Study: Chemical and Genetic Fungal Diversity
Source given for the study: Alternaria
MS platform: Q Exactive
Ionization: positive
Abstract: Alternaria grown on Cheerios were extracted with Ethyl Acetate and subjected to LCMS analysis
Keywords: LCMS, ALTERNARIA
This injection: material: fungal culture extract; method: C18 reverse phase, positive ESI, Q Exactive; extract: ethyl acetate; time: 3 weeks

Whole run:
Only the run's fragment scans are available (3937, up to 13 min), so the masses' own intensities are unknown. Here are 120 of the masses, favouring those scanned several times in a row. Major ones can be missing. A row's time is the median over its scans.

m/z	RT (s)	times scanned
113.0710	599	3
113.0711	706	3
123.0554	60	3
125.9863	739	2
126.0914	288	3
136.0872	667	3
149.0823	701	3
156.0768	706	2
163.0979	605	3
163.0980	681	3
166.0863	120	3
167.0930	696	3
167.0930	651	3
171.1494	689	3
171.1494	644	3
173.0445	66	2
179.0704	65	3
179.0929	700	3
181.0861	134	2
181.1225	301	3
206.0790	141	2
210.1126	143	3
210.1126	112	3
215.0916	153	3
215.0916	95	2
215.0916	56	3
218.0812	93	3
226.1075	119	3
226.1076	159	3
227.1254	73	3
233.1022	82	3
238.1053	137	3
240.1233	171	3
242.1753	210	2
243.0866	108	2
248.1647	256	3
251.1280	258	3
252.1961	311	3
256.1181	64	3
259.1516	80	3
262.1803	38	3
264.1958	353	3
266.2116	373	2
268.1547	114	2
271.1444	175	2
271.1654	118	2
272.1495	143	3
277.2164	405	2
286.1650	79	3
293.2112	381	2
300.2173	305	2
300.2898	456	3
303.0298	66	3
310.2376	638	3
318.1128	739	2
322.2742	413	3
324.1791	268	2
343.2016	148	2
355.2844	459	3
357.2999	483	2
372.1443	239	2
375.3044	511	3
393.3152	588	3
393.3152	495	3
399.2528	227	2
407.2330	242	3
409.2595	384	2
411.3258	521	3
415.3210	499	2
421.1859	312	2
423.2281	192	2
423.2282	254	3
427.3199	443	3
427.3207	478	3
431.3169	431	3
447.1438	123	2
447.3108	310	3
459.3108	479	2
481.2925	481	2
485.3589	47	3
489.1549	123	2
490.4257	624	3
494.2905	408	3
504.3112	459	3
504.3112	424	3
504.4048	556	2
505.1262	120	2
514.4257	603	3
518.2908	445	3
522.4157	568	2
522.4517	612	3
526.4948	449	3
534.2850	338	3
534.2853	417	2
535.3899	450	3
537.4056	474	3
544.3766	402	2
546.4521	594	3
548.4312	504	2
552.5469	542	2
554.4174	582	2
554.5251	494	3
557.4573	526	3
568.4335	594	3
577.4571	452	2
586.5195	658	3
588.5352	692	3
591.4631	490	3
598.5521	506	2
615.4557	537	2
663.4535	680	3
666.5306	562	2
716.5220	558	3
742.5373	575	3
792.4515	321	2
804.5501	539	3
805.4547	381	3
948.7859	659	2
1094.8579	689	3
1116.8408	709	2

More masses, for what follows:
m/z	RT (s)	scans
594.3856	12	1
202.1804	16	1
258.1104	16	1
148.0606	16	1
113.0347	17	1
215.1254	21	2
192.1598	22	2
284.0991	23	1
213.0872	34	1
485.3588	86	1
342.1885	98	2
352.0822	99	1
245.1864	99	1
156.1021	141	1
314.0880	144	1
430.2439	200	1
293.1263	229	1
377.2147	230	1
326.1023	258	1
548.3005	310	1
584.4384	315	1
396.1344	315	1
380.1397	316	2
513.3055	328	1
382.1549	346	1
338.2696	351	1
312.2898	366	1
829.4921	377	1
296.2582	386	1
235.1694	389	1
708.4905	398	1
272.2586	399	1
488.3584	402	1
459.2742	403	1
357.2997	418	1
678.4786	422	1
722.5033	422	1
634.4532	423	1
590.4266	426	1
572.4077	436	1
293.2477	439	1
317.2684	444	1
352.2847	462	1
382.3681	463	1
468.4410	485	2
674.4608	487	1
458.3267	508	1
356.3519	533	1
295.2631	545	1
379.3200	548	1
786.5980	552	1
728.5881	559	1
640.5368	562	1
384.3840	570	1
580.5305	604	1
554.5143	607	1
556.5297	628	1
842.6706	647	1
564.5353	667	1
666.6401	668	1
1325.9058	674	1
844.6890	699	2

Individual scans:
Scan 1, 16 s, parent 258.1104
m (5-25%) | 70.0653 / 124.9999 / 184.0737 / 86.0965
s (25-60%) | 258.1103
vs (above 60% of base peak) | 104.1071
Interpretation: Putatively Glycero-3-phosphocholine (C8H21NO6P, [M]+): C[N+](C)(C)CCOP(=O)(O)OCC(O)CO. (Lipids and lipid-like molecules > Glycerophospholipids)

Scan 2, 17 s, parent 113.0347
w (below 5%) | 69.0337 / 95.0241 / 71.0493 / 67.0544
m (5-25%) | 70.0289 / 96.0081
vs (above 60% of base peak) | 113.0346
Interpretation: Neutral formula C4H4N2O2 ([M+H]+); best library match Uracil, SMILES O=c1cc[nH]c(=O)[nH]1. Compound class: Organoheterocyclic compounds > Diazines.

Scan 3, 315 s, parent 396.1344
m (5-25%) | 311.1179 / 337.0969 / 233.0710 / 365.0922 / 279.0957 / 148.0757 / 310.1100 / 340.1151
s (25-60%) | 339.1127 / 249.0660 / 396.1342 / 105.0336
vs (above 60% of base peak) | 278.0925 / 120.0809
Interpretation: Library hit: 6'-methyl-3-phenylspiro[oxirane-2,7'-quinazolino[3,2-a][1,4]benzodiazepine]-5',13'-dione; C24H17N3O3; [M+H]+; n12c(nc3ccccc3c1=O)C1(OC1c1ccccc1)N(C)C(=O)c1ccccc1-2. Class: Pyrimidodiazepines.

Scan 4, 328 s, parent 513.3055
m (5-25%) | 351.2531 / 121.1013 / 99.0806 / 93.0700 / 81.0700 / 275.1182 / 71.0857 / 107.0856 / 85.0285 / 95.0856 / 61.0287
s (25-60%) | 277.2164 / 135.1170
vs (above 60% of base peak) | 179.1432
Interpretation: Tentatively the lipid MGMG 18:3;O (C27H46O10, [M+H-H2O]+).

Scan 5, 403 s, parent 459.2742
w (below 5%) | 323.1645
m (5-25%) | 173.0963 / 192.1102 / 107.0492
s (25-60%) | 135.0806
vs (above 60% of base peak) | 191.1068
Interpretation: [M+H]+ of C27H38O6, probably CCCCOCCOCC(O)COc1ccc(C(C)(C)c2ccc(OCC3CO3)cc2)cc1. Likely class: Benzene and substituted derivatives.
Possible structures for C27H38O6 [M+H]+ (probability):
  CCCCOCCOCC(O)COc1ccc(C(C)(C)c2ccc(OCC3CO3)cc2)cc1 (0.70)
  none of these (0.30)

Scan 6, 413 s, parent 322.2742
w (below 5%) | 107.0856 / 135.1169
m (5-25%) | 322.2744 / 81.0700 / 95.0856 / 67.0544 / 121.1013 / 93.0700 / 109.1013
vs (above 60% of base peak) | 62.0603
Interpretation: Tentatively the lipid NAE 18:3 (C20H35NO2, [M+H]+).

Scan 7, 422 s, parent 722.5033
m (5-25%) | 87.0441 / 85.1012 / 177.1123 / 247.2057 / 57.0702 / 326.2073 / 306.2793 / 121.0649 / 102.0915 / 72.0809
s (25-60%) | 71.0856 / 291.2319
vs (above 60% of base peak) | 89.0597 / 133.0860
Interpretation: Tentatively CCCCCCCCCc1ccc(OCCOCCOCCOCCOCCOCCOCCOCCOCCOCCOCCO)cc1 or a related isomer (C37H68O12, [M+NH4]+). Likely class: Phenol ethers.
Possible structures for C37H68O12 [M+NH4]+ (probability):
  CCCCCCCCCc1ccc(OCCOCCOCCOCCOCCOCCOCCOCCOCCOCCOCCO)cc1 (0.37)
  CCCCCCC(C)(C)c1ccc(OCCOCCOCCOCCOCCOCCOCCOCCOCCOCCOCCO)cc1 (0.11)
  CCC(C)CCC(CC)c1ccc(OCCOCCOCCOCCOCCOCCOCCOCCOCCOCCOCCO)cc1 (0.06)
  none of these (0.46)

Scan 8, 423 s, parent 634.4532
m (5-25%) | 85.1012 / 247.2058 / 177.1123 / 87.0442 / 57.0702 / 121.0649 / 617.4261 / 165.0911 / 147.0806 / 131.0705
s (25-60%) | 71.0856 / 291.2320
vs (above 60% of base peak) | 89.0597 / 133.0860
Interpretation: Neutral formula C33H60O10 ([M+NH4]+); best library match Nonoxynol-9, SMILES CCCCCCCCCc1ccc(OCCOCCOCCOCCOCCOCCOCCOCCOCCO)cc1. Stereochemistry is not determined. Class: Phenol ethers.

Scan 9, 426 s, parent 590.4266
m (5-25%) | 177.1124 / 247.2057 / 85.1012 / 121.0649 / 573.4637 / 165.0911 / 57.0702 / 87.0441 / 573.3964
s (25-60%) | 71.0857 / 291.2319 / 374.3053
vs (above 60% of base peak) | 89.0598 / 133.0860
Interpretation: Tentatively CCCCCCCCCc1ccc(OCCOCCOCCOCCOCCOCCOCCOCCO)cc1 or a related isomer (C31H56O9, [M+NH4]+). Likely class: Phenol ethers.
Possible structures for C31H56O9 [M+NH4]+ (probability):
  CCCCCCCCCc1ccc(OCCOCCOCCOCCOCCOCCOCCOCCO)cc1 (0.42)
  CCCCCCC(C)(C)c1ccc(OCCOCCOCCOCCOCCOCCOCCOCCO)cc1 (0.07)
  CCC(C)CCC(CC)c1ccc(OCCOCCOCCOCCOCCOCCOCCOCCO)cc1 (0.03)
  none of these (0.48)

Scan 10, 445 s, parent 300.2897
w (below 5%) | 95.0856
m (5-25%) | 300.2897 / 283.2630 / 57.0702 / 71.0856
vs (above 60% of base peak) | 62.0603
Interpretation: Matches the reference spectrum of Palmitoylethanolamide. Formula C18H37NO2, ion [M+H]+, structure CCCCCCCCCCCCCCCC(=O)NCCO. Chain isomers are possible. Compound class: Carboximidic acids and derivatives.

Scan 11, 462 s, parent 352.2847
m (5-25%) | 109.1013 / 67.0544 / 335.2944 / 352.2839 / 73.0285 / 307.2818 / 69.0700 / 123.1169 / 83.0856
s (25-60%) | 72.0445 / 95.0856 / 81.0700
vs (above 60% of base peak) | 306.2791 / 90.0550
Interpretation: Tentatively the lipid FA 18:2 amide of alanine (C21H37NO3, [M+H]+).

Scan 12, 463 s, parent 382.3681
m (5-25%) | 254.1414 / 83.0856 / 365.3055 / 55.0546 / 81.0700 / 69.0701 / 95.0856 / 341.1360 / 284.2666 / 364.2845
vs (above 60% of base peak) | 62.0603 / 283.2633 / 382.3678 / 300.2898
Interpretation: NAE 22:1, C24H47NO2, [M+H]+; N-acylethanolamine by its class-specific fragments. The chain is known only by its carbons and double bonds.

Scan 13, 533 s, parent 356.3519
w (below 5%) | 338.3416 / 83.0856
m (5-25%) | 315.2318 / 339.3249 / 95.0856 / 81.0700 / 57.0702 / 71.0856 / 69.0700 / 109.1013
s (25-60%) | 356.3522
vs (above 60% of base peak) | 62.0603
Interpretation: Fragments are those of a N-acylethanolamine. Mass fits NAE 20:0, C22H45NO2, as [M+H]+.

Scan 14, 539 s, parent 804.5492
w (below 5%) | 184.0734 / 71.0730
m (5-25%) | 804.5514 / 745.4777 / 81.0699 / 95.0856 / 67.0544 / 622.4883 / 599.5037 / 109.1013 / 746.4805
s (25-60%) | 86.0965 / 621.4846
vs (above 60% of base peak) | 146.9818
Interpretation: Tentatively the lipid PC 36:4 (C44H80NO8P, [M+Na]+).

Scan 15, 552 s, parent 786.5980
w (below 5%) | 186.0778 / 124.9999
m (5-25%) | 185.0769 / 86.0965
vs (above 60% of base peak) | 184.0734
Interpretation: Level 3: PC 36:2 | C44H84NO8P | [M+H]+. Sum composition; the individual chains are not resolved.

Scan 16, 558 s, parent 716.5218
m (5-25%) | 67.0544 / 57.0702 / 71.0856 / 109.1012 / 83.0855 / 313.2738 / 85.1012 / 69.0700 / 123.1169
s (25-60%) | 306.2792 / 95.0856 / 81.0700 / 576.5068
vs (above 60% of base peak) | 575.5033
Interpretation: Level 3: PE 34:2 | C39H74NO8P | [M+H]+.

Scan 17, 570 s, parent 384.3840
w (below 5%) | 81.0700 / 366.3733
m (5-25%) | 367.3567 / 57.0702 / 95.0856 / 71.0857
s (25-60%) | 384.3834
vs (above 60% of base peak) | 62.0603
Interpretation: Lipid: NAE 22:0 (C24H49NO2, [M+H]+). Branching and the place of the chain on the backbone are not determined.

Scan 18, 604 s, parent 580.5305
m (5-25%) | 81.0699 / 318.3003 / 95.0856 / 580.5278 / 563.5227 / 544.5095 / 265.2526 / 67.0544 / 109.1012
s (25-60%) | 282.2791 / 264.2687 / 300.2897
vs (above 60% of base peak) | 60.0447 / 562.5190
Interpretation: Tentatively the lipid Cer 36:2;O3 (C36H69NO4, [M+H]+).

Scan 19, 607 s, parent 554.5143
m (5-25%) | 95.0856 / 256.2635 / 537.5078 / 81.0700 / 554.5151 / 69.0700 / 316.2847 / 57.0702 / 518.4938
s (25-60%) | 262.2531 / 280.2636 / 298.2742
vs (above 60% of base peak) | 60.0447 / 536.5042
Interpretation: Tentatively the lipid Cer 34:1;O3 (C34H67NO4, [M+H]+).

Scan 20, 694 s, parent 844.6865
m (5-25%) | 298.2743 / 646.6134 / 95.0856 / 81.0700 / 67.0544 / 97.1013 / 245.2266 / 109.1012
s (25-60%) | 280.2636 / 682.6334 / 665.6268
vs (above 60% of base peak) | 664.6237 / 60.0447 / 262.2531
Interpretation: Tentatively the lipid HexCer 42:1;O4 (C48H93NO10, [M+H]+).

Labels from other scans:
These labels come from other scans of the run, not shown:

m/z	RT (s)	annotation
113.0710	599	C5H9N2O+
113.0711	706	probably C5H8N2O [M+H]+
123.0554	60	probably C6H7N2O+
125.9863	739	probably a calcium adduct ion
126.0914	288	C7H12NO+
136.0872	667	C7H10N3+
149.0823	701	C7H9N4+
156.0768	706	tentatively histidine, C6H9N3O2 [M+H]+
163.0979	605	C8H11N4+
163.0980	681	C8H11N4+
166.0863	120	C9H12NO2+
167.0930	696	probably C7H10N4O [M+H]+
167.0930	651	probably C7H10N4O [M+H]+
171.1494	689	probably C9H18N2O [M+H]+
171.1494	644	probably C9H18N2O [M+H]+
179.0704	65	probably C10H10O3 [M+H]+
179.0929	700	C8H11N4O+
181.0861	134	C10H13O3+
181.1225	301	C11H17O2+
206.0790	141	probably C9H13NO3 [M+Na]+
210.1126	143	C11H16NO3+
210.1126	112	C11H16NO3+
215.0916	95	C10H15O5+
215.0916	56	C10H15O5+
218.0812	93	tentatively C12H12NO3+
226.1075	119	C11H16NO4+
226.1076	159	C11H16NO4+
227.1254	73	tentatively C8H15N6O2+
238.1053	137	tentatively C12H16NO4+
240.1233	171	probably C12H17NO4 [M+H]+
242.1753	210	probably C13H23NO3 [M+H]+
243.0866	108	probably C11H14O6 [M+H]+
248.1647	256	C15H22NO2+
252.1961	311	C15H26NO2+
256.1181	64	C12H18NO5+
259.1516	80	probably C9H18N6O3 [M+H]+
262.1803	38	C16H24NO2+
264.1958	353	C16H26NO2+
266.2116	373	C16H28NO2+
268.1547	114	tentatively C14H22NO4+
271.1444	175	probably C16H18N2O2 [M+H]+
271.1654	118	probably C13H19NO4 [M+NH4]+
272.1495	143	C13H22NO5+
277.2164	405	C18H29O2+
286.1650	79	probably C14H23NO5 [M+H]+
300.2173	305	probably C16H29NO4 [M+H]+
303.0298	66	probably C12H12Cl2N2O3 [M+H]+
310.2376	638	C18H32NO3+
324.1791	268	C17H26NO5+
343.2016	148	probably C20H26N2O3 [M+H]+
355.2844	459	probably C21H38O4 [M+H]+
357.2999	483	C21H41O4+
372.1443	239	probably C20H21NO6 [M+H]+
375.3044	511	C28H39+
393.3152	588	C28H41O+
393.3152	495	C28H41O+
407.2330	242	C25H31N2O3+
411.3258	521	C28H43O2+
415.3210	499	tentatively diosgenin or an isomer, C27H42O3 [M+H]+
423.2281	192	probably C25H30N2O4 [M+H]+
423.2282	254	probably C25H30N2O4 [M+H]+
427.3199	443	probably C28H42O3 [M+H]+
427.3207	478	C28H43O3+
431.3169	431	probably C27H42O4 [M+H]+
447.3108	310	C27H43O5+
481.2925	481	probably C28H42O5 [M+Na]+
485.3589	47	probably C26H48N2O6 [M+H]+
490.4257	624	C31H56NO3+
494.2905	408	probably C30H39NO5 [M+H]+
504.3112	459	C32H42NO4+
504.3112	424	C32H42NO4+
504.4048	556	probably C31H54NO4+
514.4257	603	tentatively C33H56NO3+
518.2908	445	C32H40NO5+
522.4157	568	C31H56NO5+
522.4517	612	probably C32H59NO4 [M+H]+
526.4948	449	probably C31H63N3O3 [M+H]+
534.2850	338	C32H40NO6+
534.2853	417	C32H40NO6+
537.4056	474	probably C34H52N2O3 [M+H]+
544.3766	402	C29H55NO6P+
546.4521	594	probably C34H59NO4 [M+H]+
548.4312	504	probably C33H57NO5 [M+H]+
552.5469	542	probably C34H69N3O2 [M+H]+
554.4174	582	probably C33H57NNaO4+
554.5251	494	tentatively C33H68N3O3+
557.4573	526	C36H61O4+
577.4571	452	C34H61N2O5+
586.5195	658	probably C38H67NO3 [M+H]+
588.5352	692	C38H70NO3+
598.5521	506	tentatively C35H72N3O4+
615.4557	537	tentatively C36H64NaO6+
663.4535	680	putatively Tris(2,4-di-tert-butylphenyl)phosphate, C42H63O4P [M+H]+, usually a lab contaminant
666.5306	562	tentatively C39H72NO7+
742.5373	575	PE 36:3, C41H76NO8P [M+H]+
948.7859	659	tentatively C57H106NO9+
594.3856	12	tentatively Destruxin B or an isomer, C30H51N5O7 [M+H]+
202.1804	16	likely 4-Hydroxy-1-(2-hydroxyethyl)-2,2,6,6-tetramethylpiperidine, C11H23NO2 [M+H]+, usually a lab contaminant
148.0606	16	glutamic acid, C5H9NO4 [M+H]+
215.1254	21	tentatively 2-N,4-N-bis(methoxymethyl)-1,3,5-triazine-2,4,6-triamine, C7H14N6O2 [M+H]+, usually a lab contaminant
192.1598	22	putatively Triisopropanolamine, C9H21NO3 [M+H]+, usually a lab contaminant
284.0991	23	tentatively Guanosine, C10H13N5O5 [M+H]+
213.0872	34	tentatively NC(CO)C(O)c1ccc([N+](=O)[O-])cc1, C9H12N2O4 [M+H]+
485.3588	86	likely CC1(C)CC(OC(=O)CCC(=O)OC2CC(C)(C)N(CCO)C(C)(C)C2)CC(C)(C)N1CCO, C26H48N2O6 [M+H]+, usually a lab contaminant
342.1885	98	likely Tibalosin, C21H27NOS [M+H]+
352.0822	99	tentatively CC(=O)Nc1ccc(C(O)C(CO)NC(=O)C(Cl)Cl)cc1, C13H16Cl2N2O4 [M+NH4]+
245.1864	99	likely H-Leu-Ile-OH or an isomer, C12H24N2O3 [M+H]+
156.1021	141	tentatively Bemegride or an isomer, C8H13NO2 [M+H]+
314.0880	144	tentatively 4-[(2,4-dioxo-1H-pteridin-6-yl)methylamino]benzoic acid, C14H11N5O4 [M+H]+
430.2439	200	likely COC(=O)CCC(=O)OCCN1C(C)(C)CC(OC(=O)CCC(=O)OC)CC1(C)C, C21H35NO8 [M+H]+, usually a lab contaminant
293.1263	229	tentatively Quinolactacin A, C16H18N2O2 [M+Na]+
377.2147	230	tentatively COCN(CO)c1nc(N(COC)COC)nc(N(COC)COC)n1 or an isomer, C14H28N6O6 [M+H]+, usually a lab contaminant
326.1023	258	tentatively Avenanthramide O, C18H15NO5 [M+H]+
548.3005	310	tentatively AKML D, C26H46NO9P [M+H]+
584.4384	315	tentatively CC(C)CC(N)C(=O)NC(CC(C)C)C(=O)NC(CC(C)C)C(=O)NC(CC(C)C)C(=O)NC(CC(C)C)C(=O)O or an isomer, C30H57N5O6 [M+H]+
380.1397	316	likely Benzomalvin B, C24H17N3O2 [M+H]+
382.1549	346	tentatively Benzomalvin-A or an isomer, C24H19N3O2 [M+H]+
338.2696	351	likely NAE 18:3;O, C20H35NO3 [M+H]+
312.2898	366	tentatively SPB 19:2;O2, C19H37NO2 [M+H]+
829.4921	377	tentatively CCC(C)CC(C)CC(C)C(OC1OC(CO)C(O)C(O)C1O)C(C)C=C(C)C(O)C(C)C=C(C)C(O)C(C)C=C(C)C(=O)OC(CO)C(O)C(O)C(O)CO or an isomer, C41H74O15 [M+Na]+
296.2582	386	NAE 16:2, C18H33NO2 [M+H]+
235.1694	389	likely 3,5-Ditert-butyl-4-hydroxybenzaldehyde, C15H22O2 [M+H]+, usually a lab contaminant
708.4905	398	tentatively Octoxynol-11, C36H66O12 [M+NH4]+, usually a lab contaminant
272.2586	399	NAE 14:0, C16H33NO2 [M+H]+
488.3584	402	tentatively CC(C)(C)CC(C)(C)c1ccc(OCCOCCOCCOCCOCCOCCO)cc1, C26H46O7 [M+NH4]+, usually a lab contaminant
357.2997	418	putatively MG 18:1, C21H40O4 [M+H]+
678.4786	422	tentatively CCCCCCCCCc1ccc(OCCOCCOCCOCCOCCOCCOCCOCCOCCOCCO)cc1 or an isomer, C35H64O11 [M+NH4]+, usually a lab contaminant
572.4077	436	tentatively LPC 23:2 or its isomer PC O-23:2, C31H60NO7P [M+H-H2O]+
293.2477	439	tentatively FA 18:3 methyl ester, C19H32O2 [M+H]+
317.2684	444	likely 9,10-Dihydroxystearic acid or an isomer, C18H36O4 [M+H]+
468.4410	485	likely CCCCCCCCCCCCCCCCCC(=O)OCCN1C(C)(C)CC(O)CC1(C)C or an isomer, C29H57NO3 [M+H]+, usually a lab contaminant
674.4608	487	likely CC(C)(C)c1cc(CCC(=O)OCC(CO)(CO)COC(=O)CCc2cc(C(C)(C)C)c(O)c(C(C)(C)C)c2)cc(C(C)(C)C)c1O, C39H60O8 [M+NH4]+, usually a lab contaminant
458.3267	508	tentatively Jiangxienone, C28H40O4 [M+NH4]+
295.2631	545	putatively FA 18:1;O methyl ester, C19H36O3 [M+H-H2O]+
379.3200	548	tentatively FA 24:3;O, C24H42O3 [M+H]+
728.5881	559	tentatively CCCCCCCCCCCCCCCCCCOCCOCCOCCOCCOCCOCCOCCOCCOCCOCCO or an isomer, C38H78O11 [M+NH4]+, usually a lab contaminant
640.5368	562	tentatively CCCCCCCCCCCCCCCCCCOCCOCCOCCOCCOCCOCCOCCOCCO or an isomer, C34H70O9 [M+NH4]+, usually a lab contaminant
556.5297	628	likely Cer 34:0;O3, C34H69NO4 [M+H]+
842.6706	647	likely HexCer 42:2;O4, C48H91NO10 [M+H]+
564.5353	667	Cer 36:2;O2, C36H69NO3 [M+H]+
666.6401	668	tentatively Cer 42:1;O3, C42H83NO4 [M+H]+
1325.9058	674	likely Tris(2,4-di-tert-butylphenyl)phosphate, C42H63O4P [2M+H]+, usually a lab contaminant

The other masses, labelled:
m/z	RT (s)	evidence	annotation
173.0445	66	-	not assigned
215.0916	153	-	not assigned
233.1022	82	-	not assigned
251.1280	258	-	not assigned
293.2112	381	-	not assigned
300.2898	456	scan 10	putatively Palmitoylethanolamide or an isomer, C18H37NO2 [M+H]+
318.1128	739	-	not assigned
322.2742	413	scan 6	tentatively NAE 18:3, C20H35NO2 [M+H]+
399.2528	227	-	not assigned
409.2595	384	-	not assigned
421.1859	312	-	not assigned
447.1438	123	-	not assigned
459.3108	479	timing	probably [M+H]+ of the molecule that gives 481.2925 (C28H42O5)
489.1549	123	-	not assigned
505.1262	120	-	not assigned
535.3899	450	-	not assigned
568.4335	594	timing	probably [M+Na]+ of the molecule that gives 546.4521 (C34H59NO4)
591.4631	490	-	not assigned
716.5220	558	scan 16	PE 34:2, C39H74NO8P [M+H]+
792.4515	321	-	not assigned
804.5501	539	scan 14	tentatively PC 36:4, C44H80NO8P [M+Na]+
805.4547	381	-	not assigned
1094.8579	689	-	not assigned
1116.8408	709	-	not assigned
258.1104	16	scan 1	putatively Glycero-3-phosphocholine, C8H21NO6P [M]+
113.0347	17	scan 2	putatively Uracil, C4H4N2O2 [M+H]+
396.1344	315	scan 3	putatively 6'-methyl-3-phenylspiro[oxirane-2,7'-quinazolino[3,2-a][1,4]benzodiazepine]-5',13'-dione, C24H17N3O3 [M+H]+
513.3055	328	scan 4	tentatively MGMG 18:3;O, C27H46O10 [M+H-H2O]+
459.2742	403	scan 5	likely CCCCOCCOCC(O)COc1ccc(C(C)(C)c2ccc(OCC3CO3)cc2)cc1, C27H38O6 [M+H]+, usually a lab contaminant
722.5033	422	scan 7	tentatively CCCCCCCCCc1ccc(OCCOCCOCCOCCOCCOCCOCCOCCOCCOCCOCCO)cc1 or an isomer, C37H68O12 [M+NH4]+, usually a lab contaminant
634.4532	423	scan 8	putatively Nonoxynol-9, C33H60O10 [M+NH4]+, usually a lab contaminant
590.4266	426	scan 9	tentatively CCCCCCCCCc1ccc(OCCOCCOCCOCCOCCOCCOCCOCCO)cc1 or an isomer, C31H56O9 [M+NH4]+, usually a lab contaminant
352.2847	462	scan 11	tentatively FA 18:2 amide of alanine, C21H37NO3 [M+H]+
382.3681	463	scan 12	NAE 22:1, C24H47NO2 [M+H]+
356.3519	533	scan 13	NAE 20:0, C22H45NO2 [M+H]+
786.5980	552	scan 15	PC 36:2, C44H84NO8P [M+H]+
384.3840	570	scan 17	NAE 22:0, C24H49NO2 [M+H]+
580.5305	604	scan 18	tentatively Cer 36:2;O3, C36H69NO4 [M+H]+
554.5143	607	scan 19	tentatively Cer 34:1;O3, C34H67NO4 [M+H]+
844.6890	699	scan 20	tentatively HexCer 42:1;O4, C48H93NO10 [M+H]+

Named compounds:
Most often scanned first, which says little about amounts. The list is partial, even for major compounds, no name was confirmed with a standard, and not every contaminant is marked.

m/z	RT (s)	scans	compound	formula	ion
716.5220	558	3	PE 34:2	C39H74NO8P	[M+H]+
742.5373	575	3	PE 36:3	C41H76NO8P	[M+H]+
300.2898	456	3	putatively Palmitoylethanolamide or an isomer	C18H37NO2	[M+H]+
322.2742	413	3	tentatively NAE 18:3	C20H35NO2	[M+H]+
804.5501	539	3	tentatively PC 36:4	C44H80NO8P	[M+Na]+
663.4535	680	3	putatively Tris(2,4-di-tert-butylphenyl)phosphate, usually a lab contaminant	C42H63O4P	[M+H]+
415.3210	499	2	tentatively diosgenin or an isomer	C27H42O3	[M+H]+
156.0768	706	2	tentatively histidine	C6H9N3O2	[M+H]+
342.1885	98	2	likely Tibalosin	C21H27NOS	[M+H]+
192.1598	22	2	putatively Triisopropanolamine, usually a lab contaminant	C9H21NO3	[M+H]+
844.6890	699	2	tentatively HexCer 42:1;O4	C48H93NO10	[M+H]+
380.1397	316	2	likely Benzomalvin B	C24H17N3O2	[M+H]+
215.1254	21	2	tentatively 2-N,4-N-bis(methoxymethyl)-1,3,5-triazine-2,4,6-triamine, usually a lab contaminant	C7H14N6O2	[M+H]+
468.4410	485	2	likely CCCCCCCCCCCCCCCCCC(=O)OCCN1C(C)(C)CC(O)CC1(C)C or an isomer, usually a lab contaminant	C29H57NO3	[M+H]+
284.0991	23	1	tentatively Guanosine	C10H13N5O5	[M+H]+
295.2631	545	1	putatively FA 18:1;O methyl ester	C19H36O3	[M+H-H2O]+
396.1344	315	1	putatively 6'-methyl-3-phenylspiro[oxirane-2,7'-quinazolino[3,2-a][1,4]benzodiazepine]-5',13'-dione	C24H17N3O3	[M+H]+
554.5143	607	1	tentatively Cer 34:1;O3	C34H67NO4	[M+H]+
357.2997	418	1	putatively MG 18:1	C21H40O4	[M+H]+
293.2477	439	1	tentatively FA 18:3 methyl ester	C19H32O2	[M+H]+
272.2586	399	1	NAE 14:0	C16H33NO2	[M+H]+
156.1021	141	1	tentatively Bemegride or an isomer	C8H13NO2	[M+H]+
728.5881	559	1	tentatively CCCCCCCCCCCCCCCCCCOCCOCCOCCOCCOCCOCCOCCOCCOCCOCCO or an isomer, usually a lab contaminant	C38H78O11	[M+NH4]+
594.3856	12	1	tentatively Destruxin B or an isomer	C30H51N5O7	[M+H]+
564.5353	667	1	Cer 36:2;O2	C36H69NO3	[M+H]+
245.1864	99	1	likely H-Leu-Ile-OH or an isomer	C12H24N2O3	[M+H]+
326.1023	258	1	tentatively Avenanthramide O	C18H15NO5	[M+H]+
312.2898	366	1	tentatively SPB 19:2;O2	C19H37NO2	[M+H]+
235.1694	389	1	likely 3,5-Ditert-butyl-4-hydroxybenzaldehyde, usually a lab contaminant	C15H22O2	[M+H]+
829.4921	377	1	tentatively CCC(C)CC(C)CC(C)C(OC1OC(CO)C(O)C(O)C1O)C(C)C=C(C)C(O)C(C)C=C(C)C(O)C(C)C=C(C)C(=O)OC(CO)C(O)C(O)C(O)CO or an isomer	C41H74O15	[M+Na]+
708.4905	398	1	tentatively Octoxynol-11, usually a lab contaminant	C36H66O12	[M+NH4]+
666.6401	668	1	tentatively Cer 42:1;O3	C42H83NO4	[M+H]+
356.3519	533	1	NAE 20:0	C22H45NO2	[M+H]+
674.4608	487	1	likely CC(C)(C)c1cc(CCC(=O)OCC(CO)(CO)COC(=O)CCc2cc(C(C)(C)C)c(O)c(C(C)(C)C)c2)cc(C(C)(C)C)c1O, usually a lab contaminant	C39H60O8	[M+NH4]+
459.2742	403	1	likely CCCCOCCOCC(O)COc1ccc(C(C)(C)c2ccc(OCC3CO3)cc2)cc1, usually a lab contaminant	C27H38O6	[M+H]+
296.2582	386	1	NAE 16:2	C18H33NO2	[M+H]+
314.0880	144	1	tentatively 4-[(2,4-dioxo-1H-pteridin-6-yl)methylamino]benzoic acid	C14H11N5O4	[M+H]+
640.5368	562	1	tentatively CCCCCCCCCCCCCCCCCCOCCOCCOCCOCCOCCOCCOCCOCCO or an isomer, usually a lab contaminant	C34H70O9	[M+NH4]+
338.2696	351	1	likely NAE 18:3;O	C20H35NO3	[M+H]+
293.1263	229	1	tentatively Quinolactacin A	C16H18N2O2	[M+Na]+
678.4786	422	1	tentatively CCCCCCCCCc1ccc(OCCOCCOCCOCCOCCOCCOCCOCCOCCOCCO)cc1 or an isomer, usually a lab contaminant	C35H64O11	[M+NH4]+
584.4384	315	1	tentatively CC(C)CC(N)C(=O)NC(CC(C)C)C(=O)NC(CC(C)C)C(=O)NC(CC(C)C)C(=O)NC(CC(C)C)C(=O)O or an isomer	C30H57N5O6	[M+H]+
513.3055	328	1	tentatively MGMG 18:3;O	C27H46O10	[M+H-H2O]+
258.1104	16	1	putatively Glycero-3-phosphocholine	C8H21NO6P	[M]+
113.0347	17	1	putatively Uracil	C4H4N2O2	[M+H]+
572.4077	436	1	tentatively LPC 23:2 or its isomer PC O-23:2	C31H60NO7P	[M+H-H2O]+
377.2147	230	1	tentatively COCN(CO)c1nc(N(COC)COC)nc(N(COC)COC)n1 or an isomer, usually a lab contaminant	C14H28N6O6	[M+H]+
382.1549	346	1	tentatively Benzomalvin-A or an isomer	C24H19N3O2	[M+H]+
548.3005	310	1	tentatively AKML D	C26H46NO9P	[M+H]+
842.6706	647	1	likely HexCer 42:2;O4	C48H91NO10	[M+H]+
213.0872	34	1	tentatively NC(CO)C(O)c1ccc([N+](=O)[O-])cc1	C9H12N2O4	[M+H]+
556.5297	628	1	likely Cer 34:0;O3	C34H69NO4	[M+H]+
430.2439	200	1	likely COC(=O)CCC(=O)OCCN1C(C)(C)CC(OC(=O)CCC(=O)OC)CC1(C)C, usually a lab contaminant	C21H35NO8	[M+H]+
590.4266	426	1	tentatively CCCCCCCCCc1ccc(OCCOCCOCCOCCOCCOCCOCCOCCO)cc1 or an isomer, usually a lab contaminant	C31H56O9	[M+NH4]+
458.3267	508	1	tentatively Jiangxienone	C28H40O4	[M+NH4]+
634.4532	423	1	putatively Nonoxynol-9, usually a lab contaminant	C33H60O10	[M+NH4]+
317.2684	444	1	likely 9,10-Dihydroxystearic acid or an isomer	C18H36O4	[M+H]+
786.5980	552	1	PC 36:2	C44H84NO8P	[M+H]+
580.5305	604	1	tentatively Cer 36:2;O3	C36H69NO4	[M+H]+
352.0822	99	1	tentatively CC(=O)Nc1ccc(C(O)C(CO)NC(=O)C(Cl)Cl)cc1	C13H16Cl2N2O4	[M+NH4]+
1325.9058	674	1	likely Tris(2,4-di-tert-butylphenyl)phosphate, usually a lab contaminant	C42H63O4P	[2M+H]+
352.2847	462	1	tentatively FA 18:2 amide of alanine	C21H37NO3	[M+H]+
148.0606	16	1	glutamic acid	C5H9NO4	[M+H]+
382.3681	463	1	NAE 22:1	C24H47NO2	[M+H]+
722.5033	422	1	tentatively CCCCCCCCCc1ccc(OCCOCCOCCOCCOCCOCCOCCOCCOCCOCCOCCO)cc1 or an isomer, usually a lab contaminant	C37H68O12	[M+NH4]+
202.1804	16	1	likely 4-Hydroxy-1-(2-hydroxyethyl)-2,2,6,6-tetramethylpiperidine, usually a lab contaminant	C11H23NO2	[M+H]+
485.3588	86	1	likely CC1(C)CC(OC(=O)CCC(=O)OC2CC(C)(C)N(CCO)C(C)(C)C2)CC(C)(C)N1CCO, usually a lab contaminant	C26H48N2O6	[M+H]+
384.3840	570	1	NAE 22:0	C24H49NO2	[M+H]+
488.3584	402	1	tentatively CC(C)(C)CC(C)(C)c1ccc(OCCOCCOCCOCCOCCOCCO)cc1, usually a lab contaminant	C26H46O7	[M+NH4]+
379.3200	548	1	tentatively FA 24:3;O	C24H42O3	[M+H]+